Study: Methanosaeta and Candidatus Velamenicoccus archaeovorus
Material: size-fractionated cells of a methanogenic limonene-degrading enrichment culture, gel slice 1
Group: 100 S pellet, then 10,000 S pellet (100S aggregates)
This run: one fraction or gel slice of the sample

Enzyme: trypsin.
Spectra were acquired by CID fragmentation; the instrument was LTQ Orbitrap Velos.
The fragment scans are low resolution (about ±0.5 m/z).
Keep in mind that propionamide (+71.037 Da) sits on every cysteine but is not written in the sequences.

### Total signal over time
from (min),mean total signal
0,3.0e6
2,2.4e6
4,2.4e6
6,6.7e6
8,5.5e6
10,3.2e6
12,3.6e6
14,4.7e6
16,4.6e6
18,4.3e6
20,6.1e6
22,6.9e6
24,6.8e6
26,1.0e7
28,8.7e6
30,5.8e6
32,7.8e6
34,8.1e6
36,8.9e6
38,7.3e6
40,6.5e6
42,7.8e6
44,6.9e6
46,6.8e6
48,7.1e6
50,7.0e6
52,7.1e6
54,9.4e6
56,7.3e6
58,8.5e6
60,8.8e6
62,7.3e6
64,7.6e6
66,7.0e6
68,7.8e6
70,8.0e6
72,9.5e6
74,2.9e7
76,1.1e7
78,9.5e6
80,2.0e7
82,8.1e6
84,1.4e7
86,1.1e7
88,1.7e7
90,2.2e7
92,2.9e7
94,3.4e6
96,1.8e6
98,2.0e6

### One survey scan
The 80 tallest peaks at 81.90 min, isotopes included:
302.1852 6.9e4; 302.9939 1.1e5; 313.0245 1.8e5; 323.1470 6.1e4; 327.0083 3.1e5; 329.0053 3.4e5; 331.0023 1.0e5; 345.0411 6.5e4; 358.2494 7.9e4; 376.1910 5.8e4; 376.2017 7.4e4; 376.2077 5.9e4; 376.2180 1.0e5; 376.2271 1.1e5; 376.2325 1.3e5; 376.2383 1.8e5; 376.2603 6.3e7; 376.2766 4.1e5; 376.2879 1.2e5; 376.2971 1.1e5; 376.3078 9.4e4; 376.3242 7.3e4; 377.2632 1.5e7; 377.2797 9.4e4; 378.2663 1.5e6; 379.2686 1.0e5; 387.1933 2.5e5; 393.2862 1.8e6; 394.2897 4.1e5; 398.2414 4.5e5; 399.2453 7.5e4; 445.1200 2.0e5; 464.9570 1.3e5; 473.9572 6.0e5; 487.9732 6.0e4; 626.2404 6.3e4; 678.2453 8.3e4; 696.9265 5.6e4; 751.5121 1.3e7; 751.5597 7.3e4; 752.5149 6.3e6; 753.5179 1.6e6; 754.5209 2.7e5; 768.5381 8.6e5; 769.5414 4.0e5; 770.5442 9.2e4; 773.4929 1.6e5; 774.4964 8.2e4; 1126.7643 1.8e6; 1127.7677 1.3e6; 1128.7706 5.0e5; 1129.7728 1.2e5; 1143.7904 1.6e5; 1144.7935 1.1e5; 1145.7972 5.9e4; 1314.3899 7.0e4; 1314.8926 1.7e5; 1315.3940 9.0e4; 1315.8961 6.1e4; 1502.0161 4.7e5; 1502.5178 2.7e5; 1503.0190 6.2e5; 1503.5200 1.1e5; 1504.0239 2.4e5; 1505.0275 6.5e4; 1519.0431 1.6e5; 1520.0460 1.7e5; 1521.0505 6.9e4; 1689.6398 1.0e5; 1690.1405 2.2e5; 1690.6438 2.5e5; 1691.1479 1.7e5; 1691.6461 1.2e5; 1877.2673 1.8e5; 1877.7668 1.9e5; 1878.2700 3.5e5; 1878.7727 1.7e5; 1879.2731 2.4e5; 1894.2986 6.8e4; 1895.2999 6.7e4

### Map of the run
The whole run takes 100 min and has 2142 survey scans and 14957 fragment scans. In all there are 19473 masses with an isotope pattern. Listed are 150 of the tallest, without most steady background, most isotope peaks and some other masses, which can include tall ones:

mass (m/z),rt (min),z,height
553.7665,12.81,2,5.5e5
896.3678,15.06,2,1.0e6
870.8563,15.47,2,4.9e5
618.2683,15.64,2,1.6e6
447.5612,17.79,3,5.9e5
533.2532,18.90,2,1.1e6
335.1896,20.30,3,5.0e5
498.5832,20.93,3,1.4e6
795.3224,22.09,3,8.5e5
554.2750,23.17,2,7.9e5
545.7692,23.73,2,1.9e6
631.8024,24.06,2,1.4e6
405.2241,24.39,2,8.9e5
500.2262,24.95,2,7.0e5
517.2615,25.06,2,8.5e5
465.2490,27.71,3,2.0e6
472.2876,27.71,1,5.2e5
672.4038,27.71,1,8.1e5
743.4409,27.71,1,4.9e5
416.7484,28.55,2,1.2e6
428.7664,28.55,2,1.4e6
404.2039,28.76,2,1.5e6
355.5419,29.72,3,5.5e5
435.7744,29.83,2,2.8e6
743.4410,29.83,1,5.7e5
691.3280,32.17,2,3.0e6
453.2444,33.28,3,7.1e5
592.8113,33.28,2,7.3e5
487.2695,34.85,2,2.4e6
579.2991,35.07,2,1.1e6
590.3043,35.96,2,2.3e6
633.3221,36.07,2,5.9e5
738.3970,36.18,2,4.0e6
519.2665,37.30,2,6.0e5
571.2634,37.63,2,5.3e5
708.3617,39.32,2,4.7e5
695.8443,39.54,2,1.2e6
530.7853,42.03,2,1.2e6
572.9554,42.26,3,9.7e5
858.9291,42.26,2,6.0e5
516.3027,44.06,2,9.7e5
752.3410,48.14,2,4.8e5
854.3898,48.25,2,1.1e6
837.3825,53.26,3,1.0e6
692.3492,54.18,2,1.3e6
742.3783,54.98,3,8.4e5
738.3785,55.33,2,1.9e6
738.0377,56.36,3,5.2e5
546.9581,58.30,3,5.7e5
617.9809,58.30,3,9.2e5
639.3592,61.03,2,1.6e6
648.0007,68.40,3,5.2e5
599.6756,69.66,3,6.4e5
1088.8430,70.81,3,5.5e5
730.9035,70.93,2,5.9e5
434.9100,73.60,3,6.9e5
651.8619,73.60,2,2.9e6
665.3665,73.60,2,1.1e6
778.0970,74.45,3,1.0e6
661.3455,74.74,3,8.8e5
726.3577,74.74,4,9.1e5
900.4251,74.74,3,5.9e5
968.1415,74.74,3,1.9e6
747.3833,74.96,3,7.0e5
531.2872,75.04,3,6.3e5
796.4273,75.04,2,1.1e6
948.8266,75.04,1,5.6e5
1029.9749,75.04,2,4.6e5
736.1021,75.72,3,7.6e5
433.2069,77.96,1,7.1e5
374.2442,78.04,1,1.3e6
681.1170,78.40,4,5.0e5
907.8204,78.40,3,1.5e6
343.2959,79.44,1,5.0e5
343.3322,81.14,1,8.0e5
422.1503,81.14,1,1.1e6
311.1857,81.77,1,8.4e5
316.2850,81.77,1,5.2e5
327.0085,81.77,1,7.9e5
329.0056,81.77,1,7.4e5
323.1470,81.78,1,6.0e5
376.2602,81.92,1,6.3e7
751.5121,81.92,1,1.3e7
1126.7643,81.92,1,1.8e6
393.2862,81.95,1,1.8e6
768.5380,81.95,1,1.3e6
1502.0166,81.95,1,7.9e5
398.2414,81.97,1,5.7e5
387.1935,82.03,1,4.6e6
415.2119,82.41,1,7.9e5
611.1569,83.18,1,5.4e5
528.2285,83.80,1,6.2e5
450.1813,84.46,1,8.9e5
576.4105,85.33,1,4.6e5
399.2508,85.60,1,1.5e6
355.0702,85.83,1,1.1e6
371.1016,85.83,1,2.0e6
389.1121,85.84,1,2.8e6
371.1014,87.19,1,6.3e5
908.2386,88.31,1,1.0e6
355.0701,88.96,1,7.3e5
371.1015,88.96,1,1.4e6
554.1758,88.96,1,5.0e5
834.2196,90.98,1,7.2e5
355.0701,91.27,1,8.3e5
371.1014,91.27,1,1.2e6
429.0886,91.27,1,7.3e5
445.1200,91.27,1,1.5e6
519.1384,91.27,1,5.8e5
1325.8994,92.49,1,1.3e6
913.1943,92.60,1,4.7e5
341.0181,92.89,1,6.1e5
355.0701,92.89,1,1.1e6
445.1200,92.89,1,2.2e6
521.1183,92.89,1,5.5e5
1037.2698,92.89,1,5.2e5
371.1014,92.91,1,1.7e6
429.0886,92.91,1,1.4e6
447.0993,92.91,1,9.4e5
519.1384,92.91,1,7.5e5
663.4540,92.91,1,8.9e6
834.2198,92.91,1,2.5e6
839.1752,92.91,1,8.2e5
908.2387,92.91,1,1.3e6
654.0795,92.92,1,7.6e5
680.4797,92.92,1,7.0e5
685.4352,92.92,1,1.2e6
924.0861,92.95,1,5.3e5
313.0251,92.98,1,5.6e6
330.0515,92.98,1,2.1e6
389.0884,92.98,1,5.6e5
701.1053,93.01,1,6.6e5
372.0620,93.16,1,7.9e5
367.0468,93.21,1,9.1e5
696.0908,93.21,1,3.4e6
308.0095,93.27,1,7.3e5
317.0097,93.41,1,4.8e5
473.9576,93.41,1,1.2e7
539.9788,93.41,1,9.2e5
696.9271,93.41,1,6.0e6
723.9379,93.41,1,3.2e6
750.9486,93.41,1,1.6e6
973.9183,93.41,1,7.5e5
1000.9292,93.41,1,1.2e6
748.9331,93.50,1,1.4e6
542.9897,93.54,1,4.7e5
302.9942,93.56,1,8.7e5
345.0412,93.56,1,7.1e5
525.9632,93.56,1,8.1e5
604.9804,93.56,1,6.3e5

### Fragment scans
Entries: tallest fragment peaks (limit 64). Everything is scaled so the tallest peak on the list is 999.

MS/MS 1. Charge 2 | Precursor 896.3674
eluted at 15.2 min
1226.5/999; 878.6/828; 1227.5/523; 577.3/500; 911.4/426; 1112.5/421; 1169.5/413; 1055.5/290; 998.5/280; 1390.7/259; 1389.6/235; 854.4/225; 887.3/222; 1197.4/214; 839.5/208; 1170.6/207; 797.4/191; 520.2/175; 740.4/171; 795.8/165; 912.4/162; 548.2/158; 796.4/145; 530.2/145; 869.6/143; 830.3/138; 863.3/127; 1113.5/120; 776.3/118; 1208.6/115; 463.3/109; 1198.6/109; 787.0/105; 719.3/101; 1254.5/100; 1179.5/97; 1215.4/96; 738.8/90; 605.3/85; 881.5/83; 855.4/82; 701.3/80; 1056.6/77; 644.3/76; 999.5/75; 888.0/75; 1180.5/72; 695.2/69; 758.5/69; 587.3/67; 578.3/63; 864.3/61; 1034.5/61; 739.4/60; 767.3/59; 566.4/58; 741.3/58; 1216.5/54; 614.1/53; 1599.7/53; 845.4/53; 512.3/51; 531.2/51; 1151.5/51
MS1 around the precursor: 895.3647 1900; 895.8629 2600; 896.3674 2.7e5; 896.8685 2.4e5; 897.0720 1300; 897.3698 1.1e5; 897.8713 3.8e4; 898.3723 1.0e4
Possible identities:
* GGSGGSYGGGGSGGGYGGGSGSR: very strong, 99%
Ion assignments:
- 463.3: y5
- 520.2: y6
- 577.3: y7
- 740.4: y8
- 797.4: y9
- 854.4: y10
- 911.4: y11
- 998.5: y12
- 1055.5: y13
- 1112.5: y14
- 1169.5: y15
- 1226.5: y16
- 1389.6: y17
- 695.2: y17++
- 738.8: y18++
- 767.3: y19++
- 795.8: y20++
- 839.5: y21++
- 566.4: b7
- 1215.4: b16
- 1151.5: y15-H2O
- 1208.6: y16-H2O
- 758.5: y19-H2O++
- 787.0: y20-H2O++
- 830.3: y21-H2O++
- 548.2: b7-H2O
- 605.3: b8-H2O
- 719.3: b10-H2O
- 776.3: b11-H2O
- 863.3: b12-H2O
- 1034.5: b15-H2O
- 1197.4: b16-H2O
- 1254.5: b17-H2O
- 1599.7: b22-H2O
- 887.3: precursor-H2O++
- 578.3: y7 13C
- 741.3: y8 13C
- 855.4: y10 13C
- 912.4: y11 13C
- 999.5: y12 13C
- 1056.6: y13 13C
- 1113.5: y14 13C
- 1170.6: y15 13C
- 1198.6: b16-H2O 13C
- 1216.5: b16 13C
- 1227.5: y16 13C

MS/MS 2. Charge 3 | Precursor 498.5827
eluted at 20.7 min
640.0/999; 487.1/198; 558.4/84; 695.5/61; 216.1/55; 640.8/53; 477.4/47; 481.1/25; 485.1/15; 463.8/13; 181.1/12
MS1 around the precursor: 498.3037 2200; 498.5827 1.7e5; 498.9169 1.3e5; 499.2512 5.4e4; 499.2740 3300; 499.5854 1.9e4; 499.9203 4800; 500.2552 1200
Possible identities:
* SQYEQLAEQNRK: weak, 60%
Ion assignments:
- 558.4: y9++
- 640.0: y10++
- 216.1: b2

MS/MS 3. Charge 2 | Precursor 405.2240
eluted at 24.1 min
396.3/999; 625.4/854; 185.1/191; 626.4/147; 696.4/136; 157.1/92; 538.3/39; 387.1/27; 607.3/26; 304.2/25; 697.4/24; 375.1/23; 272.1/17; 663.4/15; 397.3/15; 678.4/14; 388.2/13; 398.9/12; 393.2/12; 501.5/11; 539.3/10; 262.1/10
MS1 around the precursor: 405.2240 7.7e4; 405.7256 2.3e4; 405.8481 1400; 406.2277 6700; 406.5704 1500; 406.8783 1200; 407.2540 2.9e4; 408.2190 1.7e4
Possible identities:
* LASYLDK: very strong, 99%
Ion assignments:
- 262.1: y2
- 375.1: y3
- 538.3: y4
- 625.4: y5
- 696.4: y6
- 185.1: b2
- 607.3: y5-H2O
- 304.2: y5-H2O++
- 678.4: y6-H2O
- 157.1: a2
- 396.3: precursor-H2O++
- 539.3: y4 13C
- 626.4: y5 13C
- 697.4: y6 13C

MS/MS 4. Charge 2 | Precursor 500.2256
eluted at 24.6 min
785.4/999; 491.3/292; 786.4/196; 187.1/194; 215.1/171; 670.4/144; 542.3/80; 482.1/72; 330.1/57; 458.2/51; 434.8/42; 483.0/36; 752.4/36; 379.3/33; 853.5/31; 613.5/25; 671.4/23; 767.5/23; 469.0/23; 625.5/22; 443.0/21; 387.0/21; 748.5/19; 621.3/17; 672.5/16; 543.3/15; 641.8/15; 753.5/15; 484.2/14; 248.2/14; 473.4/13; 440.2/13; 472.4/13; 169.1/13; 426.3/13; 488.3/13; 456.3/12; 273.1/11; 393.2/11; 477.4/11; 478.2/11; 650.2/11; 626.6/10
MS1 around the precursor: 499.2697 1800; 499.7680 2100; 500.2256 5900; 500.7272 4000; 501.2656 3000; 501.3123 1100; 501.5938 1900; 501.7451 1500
Possible identities:
* DVDGAYMTK: very strong, 99%
Ion assignments:
- 379.3: y3
- 542.3: y4
- 613.5: y5
- 670.4: y6
- 785.4: y7
- 443.0: y8++
- 215.1: b2
- 330.1: b3
- 458.2: b5
- 752.4: b7
- 853.5: b8
- 767.5: y7-H2O
- 187.1: a2
- 491.3: precursor-H2O++
- 543.3: y4 13C
- 671.4: y6 13C
- 753.5: b7 13C
- 786.4: y7 13C

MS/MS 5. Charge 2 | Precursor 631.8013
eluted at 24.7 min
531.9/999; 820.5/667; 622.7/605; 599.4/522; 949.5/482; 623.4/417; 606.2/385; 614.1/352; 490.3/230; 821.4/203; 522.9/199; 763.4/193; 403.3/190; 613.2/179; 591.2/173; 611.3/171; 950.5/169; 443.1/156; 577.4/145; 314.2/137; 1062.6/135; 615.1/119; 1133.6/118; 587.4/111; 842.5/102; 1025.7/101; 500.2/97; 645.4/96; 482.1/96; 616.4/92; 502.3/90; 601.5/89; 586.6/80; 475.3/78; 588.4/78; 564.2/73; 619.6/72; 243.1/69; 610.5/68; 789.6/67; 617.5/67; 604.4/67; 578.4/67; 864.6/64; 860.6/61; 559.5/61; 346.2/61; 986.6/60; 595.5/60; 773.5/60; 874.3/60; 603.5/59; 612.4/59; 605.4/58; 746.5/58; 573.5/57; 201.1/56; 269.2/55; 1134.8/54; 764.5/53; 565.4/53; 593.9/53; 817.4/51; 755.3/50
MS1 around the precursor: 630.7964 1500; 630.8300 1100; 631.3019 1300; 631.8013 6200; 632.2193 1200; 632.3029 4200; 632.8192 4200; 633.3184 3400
Possible identities:
* SLLEGEGSSGGGGR: very strong, 99%
Ion assignments:
- 346.2: y4
- 403.3: y5
- 490.3: y6
- 577.4: y7
- 763.4: y9
- 820.5: y10
- 949.5: y11
- 475.3: y11++
- 1062.6: y12
- 531.9: y12++
- 201.1: b2
- 314.2: b3
- 773.5: b8
- 860.6: b9
- 746.5: y9-NH3
- 522.9: y12-H2O++
- 611.3: b6-H2O
- 842.5: b9-H2O
- 601.5: a6
- 622.7: precursor-H2O++
- 578.4: y7 13C
- 764.5: y9 13C
- 821.4: y10 13C
- 950.5: y11 13C

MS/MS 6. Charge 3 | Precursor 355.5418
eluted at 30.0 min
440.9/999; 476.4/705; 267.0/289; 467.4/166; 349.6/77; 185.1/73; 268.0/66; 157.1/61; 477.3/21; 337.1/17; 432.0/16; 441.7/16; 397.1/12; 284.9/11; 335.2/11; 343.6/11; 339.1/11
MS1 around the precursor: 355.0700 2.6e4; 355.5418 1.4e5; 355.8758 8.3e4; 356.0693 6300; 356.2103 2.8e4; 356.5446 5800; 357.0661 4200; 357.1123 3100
Possible identities:
* LASYLDKVR: strong, 90%
Ion assignments:
- 440.9: y7++
- 476.4: y8++
- 185.1: b2
- 467.4: y8-H2O++
- 349.6: precursor-H2O+++

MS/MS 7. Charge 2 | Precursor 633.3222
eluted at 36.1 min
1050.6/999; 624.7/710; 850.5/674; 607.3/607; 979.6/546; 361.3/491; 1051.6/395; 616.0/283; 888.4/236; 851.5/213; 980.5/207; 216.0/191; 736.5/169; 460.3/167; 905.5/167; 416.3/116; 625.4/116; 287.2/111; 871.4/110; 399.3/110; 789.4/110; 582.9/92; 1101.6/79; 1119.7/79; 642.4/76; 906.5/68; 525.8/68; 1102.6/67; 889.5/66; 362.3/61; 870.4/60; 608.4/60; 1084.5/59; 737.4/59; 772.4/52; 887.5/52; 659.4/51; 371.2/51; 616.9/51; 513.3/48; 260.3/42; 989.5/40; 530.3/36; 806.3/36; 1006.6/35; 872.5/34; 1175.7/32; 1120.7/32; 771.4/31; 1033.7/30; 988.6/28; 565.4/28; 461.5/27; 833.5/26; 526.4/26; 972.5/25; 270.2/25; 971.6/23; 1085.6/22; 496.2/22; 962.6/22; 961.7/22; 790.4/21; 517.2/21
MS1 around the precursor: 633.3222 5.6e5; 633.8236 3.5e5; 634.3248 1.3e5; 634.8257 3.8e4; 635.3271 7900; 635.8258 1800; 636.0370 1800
Possible identities:
* TNAENEFVTIK: very strong, 99%
Ion assignments:
- 260.3: y2
- 361.3: y3
- 460.3: y4
- 607.3: y5
- 736.5: y6
- 850.5: y7
- 979.6: y8
- 1050.6: y9
- 525.8: y9++
- 582.9: y10++
- 216.0: b2
- 287.2: b3
- 416.3: b4
- 530.3: b5
- 659.4: b6
- 806.3: b7
- 905.5: b8
- 1006.6: b9
- 1119.7: b10
- 833.5: y7-NH3
- 962.6: y8-NH3
- 270.2: b3-NH3
- 399.3: b4-NH3
- 513.3: b5-NH3
- 789.4: b7-NH3
- 887.5: b8-H2O
- 888.4: b8-NH3
- 988.6: b9-H2O
- 989.5: b9-NH3
- 1101.6: b10-H2O
- 624.7: precursor-H2O++
- 362.3: y3 13C
- 461.5: y4 13C
- 608.4: y5 13C
- 737.4: y6 13C
- 790.4: b7-NH3 13C
- 851.5: y7 13C
- 889.5: b8-NH3 13C
- 906.5: b8 13C
- 980.5: y8 13C
- 1051.6: y9 13C
- 1120.7: b10 13C

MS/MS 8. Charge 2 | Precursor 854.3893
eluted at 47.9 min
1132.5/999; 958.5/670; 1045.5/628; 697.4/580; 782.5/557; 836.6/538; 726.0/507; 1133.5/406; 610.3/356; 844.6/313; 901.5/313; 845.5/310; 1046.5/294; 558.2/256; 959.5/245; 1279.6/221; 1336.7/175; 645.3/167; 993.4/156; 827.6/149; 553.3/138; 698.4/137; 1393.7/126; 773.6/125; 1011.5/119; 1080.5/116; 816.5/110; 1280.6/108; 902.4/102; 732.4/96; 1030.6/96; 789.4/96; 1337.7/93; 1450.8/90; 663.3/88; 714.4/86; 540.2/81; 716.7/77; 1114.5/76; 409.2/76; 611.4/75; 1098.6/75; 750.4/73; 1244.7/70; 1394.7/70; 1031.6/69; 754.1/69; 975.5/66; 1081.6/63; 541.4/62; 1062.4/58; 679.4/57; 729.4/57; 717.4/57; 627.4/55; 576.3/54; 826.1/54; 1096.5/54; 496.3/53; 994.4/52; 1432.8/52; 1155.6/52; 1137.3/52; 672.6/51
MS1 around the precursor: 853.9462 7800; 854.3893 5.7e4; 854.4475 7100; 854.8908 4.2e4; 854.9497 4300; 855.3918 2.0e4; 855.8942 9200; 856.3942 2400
Possible identities:
* GSLGGGFSSGGFSGGSFSR: very strong, 99%
Ion assignments:
- 409.2: y3
- 496.3: y4
- 553.3: y5
- 610.3: y6
- 697.4: y7
- 901.5: y9
- 958.5: y10
- 1045.5: y11
- 1132.5: y12
- 1279.6: y13
- 1336.7: y14
- 1393.7: y15
- 1450.8: y16
- 726.0: y16++
- 782.5: y17++
- 826.1: y18++
- 576.3: b7
- 663.3: b8
- 750.4: b9
- 1011.5: b12
- 1098.6: b13
- 1155.6: b14
- 679.4: y7-H2O
- 1114.5: y12-H2O
- 1432.8: y16-H2O
- 773.6: y17-H2O++
- 558.2: b7-H2O
- 645.3: b8-H2O
- 732.4: b9-H2O
- 789.4: b10-H2O
- 993.4: b12-H2O
- 1080.5: b13-H2O
- 611.4: y6 13C
- 698.4: y7 13C
- 902.4: y9 13C
- 959.5: y10 13C
- 994.4: b12-H2O 13C
- 1046.5: y11 13C
- 1081.6: b13-H2O 13C
- 1133.5: y12 13C
- 1280.6: y13 13C
- 1337.7: y14 13C
- 1394.7: y15 13C

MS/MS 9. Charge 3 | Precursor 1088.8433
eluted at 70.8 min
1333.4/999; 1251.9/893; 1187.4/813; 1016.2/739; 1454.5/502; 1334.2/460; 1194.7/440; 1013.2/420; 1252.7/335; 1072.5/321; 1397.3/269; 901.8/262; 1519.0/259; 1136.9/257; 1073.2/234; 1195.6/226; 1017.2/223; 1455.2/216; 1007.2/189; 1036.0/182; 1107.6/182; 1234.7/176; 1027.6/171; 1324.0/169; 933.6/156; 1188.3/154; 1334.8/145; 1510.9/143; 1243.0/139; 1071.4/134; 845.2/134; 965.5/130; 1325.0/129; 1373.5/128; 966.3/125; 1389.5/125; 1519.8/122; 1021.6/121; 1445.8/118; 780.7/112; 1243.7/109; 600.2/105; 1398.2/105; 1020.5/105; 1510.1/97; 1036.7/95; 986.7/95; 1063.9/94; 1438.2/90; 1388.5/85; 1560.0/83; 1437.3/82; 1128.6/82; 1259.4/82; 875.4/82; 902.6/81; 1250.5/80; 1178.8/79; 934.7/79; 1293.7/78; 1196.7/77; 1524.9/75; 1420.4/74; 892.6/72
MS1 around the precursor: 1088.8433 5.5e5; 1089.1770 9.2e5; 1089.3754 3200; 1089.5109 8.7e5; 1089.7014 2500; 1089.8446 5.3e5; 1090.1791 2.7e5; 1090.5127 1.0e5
Possible identities:
* DIENQYETQITQIEHEVSSSGQEVQSSAK: very strong, 99%
Ion assignments:
- 933.6: y9
- 1020.5: y10
- 1107.6: y11
- 1194.7: y12
- 1293.7: y13
- 780.7: y15++
- 845.2: y16++
- 901.8: y17++
- 1016.2: y19++
- 1072.5: y20++
- 1136.9: y21++
- 1187.4: y22++
- 1251.9: y23++
- 1333.4: y24++
- 1397.3: y25++
- 1454.5: y26++
- 1519.0: y27++
- 1013.2: y27+++
- 600.2: b5
- 1234.7: b10
- 986.7: b16++
- 1036.0: b17++
- 1259.4: b22++
- 1324.0: b23++
- 1373.5: b24++
- 1437.3: b25++
- 875.4: b7-NH3
- 965.5: y18++ or a8
- 1560.0: b28++ or y15
- 934.7: y9 13C
- 1195.6: y12 13C

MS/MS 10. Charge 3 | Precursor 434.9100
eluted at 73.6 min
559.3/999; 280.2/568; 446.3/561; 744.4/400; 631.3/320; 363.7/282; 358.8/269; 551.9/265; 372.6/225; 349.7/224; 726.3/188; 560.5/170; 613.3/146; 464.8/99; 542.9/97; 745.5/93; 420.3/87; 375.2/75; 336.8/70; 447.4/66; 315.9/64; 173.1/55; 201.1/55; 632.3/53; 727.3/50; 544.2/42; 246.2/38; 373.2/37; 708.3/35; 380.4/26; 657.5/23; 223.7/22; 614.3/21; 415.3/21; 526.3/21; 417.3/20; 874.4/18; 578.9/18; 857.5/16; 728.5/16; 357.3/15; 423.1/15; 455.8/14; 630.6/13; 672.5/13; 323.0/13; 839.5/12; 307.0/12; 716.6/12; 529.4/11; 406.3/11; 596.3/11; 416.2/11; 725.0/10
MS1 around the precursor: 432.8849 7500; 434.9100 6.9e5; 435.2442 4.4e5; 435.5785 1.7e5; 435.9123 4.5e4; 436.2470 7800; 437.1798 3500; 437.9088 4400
Possible identities:
* SLDLDSIIAEVK: very strong, 99%
Ion assignments:
- 246.2: y2
- 375.2: y3
- 446.3: y4
- 223.7: y4++
- 559.3: y5
- 280.2: y5++
- 672.5: y6
- 336.8: y6++
- 380.4: y7++
- 874.4: y8
- 551.9: y10++
- 201.1: b2
- 544.2: b5
- 631.3: b6
- 744.4: b7
- 372.6: b7++
- 857.5: b8
- 464.8: b9++
- 542.9: y10-H2O++
- 526.3: b5-H2O
- 613.3: b6-H2O
- 726.3: b7-H2O
- 363.7: b7-H2O++
- 420.3: b8-H2O++
- 173.1: a2
- 447.4: y4 13C
- 560.5: y5 13C
- 614.3: b6-H2O 13C
- 632.3: b6 13C
- 727.3: b7-H2O 13C
- 745.5: b7 13C

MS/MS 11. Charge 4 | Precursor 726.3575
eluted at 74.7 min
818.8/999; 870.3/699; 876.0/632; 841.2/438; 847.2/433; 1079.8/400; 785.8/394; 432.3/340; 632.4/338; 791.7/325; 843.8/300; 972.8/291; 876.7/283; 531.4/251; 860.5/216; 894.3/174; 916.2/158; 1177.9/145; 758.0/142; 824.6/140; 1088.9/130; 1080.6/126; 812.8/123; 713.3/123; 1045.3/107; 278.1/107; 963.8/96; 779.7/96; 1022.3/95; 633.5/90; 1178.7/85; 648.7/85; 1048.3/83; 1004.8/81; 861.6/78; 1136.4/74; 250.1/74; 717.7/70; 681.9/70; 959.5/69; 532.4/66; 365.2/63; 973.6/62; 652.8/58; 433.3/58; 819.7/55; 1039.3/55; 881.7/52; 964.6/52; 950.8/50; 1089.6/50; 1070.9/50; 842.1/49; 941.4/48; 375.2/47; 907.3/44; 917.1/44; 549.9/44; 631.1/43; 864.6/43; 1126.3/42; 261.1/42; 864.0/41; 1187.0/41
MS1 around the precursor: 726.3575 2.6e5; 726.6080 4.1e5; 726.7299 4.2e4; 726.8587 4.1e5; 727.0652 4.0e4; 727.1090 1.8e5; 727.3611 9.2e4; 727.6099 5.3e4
Possible identities:
* NYSPYYNTIDDLKDQIVDLTVGNNK: very strong, 99%
Ion assignments:
- 375.2: y3
- 432.3: y4
- 531.4: y5
- 632.4: y6
- 860.5: y8
- 959.5: y9
- 894.3: y16++
- 950.8: y17++
- 847.2: y22+++
- 876.0: y23+++
- 278.1: b2
- 365.2: b3
- 916.2: b15++
- 972.8: b16++
- 1022.3: b17++
- 1079.8: b18++
- 1136.4: b19++
- 963.8: b16-H2O++
- 1177.9: b20-H2O++
- 250.1: a2
- 433.3: y4 13C
- 532.4: y5 13C
- 633.5: y6 13C
- 861.6: y8 13C

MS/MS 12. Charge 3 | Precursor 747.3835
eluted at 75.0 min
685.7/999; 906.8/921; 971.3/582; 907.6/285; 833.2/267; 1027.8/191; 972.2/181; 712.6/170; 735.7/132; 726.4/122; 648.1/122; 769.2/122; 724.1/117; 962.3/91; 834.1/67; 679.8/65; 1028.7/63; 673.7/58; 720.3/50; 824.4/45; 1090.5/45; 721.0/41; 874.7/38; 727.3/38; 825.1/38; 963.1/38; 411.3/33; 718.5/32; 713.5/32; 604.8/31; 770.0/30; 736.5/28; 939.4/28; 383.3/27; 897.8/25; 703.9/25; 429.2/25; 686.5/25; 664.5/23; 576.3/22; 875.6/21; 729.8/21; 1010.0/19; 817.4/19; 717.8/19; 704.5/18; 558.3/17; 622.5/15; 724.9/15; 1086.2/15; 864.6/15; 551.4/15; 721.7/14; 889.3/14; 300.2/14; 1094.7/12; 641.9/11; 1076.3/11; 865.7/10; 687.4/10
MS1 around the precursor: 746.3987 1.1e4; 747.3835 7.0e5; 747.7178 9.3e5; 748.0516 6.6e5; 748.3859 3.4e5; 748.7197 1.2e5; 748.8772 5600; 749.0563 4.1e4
Possible identities:
* ADLEM(+15.99)QIESLTEELAYLKK: very strong, 99%
Ion assignments:
- 735.7: y6
- 648.1: y11++
- 712.6: y12++
- 769.2: y13++
- 833.2: y14++
- 906.8: y15++
- 971.3: y16++
- 1027.8: y17++
- 685.7: y17+++
- 724.1: y18+++
- 429.2: b4
- 576.3: b5
- 718.5: y6-NH3
- 411.3: b4-H2O
- 962.3: y16-H2O++ or y16-NH3++
- 736.5: y6 13C

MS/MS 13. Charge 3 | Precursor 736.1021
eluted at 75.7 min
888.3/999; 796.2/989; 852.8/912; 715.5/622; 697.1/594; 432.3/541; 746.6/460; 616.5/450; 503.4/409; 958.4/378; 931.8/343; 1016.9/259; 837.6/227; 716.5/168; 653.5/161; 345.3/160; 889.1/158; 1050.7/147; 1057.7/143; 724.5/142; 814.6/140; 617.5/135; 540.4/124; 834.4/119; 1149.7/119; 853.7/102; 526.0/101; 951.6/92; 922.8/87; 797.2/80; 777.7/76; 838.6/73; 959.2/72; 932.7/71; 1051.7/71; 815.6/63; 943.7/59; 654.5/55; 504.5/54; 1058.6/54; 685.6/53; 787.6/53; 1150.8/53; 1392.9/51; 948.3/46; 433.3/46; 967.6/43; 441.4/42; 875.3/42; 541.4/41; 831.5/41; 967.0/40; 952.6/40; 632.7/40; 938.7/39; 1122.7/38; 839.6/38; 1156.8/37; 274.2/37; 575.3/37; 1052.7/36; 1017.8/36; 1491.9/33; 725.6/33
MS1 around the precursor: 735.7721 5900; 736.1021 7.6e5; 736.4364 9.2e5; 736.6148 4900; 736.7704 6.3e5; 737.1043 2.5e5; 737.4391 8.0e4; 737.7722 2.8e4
Possible identities:
* ALGAQVIALNVVNEVVIASAVR: very strong, 99%
Ion assignments:
- 274.2: y2
- 345.3: y3
- 432.3: y4
- 503.4: y5
- 616.5: y6
- 715.5: y7
- 814.6: y8
- 943.7: y9
- 1057.7: y10
- 1156.8: y11
- 685.6: y13++
- 777.7: y15++
- 834.4: y16++
- 441.4: b5
- 540.4: b6
- 653.5: b7
- 724.5: b8
- 837.6: b9
- 951.6: b10
- 1050.7: b11
- 526.0: b11++
- 1149.7: b12
- 632.7: b13++
- 1392.9: b14
- 697.1: b14++
- 1491.9: b15
- 746.6: b15++
- 796.2: b16++
- 852.8: b17++
- 888.3: b18++
- 931.8: b19++
- 1016.9: b21++
- 938.7: y18-H2O++
- 922.8: b19-H2O++
- 958.4: b20-H2O++
- 433.3: y4 13C
- 504.5: y5 13C
- 541.4: b6 13C
- 617.5: y6 13C
- 654.5: b7 13C
- 716.5: y7 13C
- 725.6: b8 13C
- 815.6: y8 13C
- 838.6: b9 13C
- 952.6: b10 13C
- 1051.7: b11 13C
- 1058.6: y10 13C
- 1150.8: b12 13C

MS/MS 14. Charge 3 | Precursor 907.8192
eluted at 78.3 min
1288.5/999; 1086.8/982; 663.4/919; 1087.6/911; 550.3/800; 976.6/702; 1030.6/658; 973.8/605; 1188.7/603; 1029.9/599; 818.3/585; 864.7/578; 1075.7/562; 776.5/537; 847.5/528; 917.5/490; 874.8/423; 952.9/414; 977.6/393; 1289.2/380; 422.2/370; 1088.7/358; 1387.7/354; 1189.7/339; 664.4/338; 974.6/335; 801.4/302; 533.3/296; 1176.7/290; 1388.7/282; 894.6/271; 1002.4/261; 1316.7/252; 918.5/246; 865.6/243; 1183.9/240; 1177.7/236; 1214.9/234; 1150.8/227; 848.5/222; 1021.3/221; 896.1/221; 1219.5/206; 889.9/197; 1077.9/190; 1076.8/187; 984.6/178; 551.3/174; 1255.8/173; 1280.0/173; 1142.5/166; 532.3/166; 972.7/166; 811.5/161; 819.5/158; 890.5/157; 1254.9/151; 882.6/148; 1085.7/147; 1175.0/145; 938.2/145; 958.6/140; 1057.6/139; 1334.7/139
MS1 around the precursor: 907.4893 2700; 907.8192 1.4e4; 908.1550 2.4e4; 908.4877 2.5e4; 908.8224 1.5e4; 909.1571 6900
Possible identities:
* VNAASEFVVGLTGAASATVEALIQQFK: very strong, 99%
Ion assignments:
- 422.2: y3
- 550.3: y4
- 663.4: y5
- 776.5: y6
- 847.5: y7
- 976.6: y8
- 1176.7: y10
- 1334.7: y12
- 874.8: y17++
- 952.9: y19++
- 1002.4: y20++
- 1183.9: y23++
- 1219.5: y24++
- 1254.9: y25++
- 917.5: b9
- 1188.7: b12
- 1316.7: b14
- 1387.7: b15
- 938.2: b20++
- 973.8: b21++
- 1029.9: b22++
- 1086.8: b23++
- 1150.8: b24++
- 1214.9: b25++
- 1288.5: b26++
- 532.3: y4-H2O
- 533.3: y4-NH3
- 958.6: y8-H2O
- 1057.6: y9-H2O
- 801.4: b8-NH3
- 864.7: b19-H2O++
- 818.3: b8 or y16++
- 1075.7: y21++ or y9
- 551.3: y4 13C
- 664.4: y5 13C
- 848.5: y7 13C
- 918.5: b9 13C
- 977.6: y8 13C
- 1177.7: y10 13C
- 1189.7: b12 13C
- 1388.7: b15 13C

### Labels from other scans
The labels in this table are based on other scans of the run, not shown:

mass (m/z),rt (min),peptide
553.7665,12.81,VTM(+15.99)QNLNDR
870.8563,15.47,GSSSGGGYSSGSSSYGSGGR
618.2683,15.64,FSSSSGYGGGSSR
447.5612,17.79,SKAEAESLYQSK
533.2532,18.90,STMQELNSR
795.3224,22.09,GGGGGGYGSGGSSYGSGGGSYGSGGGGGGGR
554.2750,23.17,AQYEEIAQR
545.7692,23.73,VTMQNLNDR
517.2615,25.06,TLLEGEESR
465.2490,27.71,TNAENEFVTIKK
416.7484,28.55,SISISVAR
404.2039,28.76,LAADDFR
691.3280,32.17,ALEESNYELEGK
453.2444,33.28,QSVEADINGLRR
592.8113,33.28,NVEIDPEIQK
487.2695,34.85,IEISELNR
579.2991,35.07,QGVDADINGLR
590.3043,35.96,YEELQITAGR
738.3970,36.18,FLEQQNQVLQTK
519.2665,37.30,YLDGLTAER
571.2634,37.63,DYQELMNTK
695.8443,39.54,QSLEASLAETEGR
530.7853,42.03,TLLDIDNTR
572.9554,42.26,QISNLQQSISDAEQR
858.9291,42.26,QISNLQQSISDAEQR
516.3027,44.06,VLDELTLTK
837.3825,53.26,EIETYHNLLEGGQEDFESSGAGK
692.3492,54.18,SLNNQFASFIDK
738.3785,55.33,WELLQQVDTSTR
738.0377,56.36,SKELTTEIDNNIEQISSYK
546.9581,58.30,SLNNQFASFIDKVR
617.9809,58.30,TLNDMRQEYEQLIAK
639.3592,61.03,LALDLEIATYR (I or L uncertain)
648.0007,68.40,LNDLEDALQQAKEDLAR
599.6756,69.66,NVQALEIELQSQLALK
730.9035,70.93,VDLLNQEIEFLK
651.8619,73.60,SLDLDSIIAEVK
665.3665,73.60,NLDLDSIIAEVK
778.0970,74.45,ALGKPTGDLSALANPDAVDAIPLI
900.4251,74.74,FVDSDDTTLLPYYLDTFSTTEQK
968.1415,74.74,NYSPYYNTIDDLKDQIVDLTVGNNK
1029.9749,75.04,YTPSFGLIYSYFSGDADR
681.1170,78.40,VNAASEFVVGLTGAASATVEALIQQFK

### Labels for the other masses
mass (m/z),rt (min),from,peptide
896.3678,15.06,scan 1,GGSGGSYGGGGSGGGYGGGSGSR
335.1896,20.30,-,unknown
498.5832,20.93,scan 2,SQYEQLAEQNRK (uncertain)
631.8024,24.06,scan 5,SLLEGEGSSGGGGR
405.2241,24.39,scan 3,LASYLDK
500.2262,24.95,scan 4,DVDGAYMTK
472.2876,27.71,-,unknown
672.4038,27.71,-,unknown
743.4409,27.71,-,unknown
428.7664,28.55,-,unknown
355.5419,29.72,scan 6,LASYLDKVR
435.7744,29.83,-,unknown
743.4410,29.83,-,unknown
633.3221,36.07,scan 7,TNAENEFVTIK
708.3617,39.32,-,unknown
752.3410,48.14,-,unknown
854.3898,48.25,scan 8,GSLGGGFSSGGFSGGSFSR
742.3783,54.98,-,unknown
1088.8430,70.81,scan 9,DIENQYETQITQIEHEVSSSGQEVQSSAK
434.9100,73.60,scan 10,SLDLDSIIAEVK
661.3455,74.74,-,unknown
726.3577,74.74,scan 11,NYSPYYNTIDDLKDQIVDLTVGNNK
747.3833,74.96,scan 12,ADLEM(+15.99)QIESLTEELAYLKK
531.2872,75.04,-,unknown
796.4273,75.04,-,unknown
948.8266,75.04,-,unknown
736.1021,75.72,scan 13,ALGAQVIALNVVNEVVIASAVR
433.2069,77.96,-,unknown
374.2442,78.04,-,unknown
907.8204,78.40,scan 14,VNAASEFVVGLTGAASATVEALIQQFK
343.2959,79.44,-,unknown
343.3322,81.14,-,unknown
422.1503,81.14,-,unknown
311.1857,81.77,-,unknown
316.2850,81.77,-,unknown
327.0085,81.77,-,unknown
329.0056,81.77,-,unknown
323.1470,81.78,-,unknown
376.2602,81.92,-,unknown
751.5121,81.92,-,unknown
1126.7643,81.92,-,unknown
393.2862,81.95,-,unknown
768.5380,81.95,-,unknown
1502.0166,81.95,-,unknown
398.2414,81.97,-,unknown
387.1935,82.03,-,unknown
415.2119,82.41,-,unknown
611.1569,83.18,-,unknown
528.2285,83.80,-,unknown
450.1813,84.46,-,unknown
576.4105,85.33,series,"likely an ethoxylated polymer, one of a series with steps of C2H4O"
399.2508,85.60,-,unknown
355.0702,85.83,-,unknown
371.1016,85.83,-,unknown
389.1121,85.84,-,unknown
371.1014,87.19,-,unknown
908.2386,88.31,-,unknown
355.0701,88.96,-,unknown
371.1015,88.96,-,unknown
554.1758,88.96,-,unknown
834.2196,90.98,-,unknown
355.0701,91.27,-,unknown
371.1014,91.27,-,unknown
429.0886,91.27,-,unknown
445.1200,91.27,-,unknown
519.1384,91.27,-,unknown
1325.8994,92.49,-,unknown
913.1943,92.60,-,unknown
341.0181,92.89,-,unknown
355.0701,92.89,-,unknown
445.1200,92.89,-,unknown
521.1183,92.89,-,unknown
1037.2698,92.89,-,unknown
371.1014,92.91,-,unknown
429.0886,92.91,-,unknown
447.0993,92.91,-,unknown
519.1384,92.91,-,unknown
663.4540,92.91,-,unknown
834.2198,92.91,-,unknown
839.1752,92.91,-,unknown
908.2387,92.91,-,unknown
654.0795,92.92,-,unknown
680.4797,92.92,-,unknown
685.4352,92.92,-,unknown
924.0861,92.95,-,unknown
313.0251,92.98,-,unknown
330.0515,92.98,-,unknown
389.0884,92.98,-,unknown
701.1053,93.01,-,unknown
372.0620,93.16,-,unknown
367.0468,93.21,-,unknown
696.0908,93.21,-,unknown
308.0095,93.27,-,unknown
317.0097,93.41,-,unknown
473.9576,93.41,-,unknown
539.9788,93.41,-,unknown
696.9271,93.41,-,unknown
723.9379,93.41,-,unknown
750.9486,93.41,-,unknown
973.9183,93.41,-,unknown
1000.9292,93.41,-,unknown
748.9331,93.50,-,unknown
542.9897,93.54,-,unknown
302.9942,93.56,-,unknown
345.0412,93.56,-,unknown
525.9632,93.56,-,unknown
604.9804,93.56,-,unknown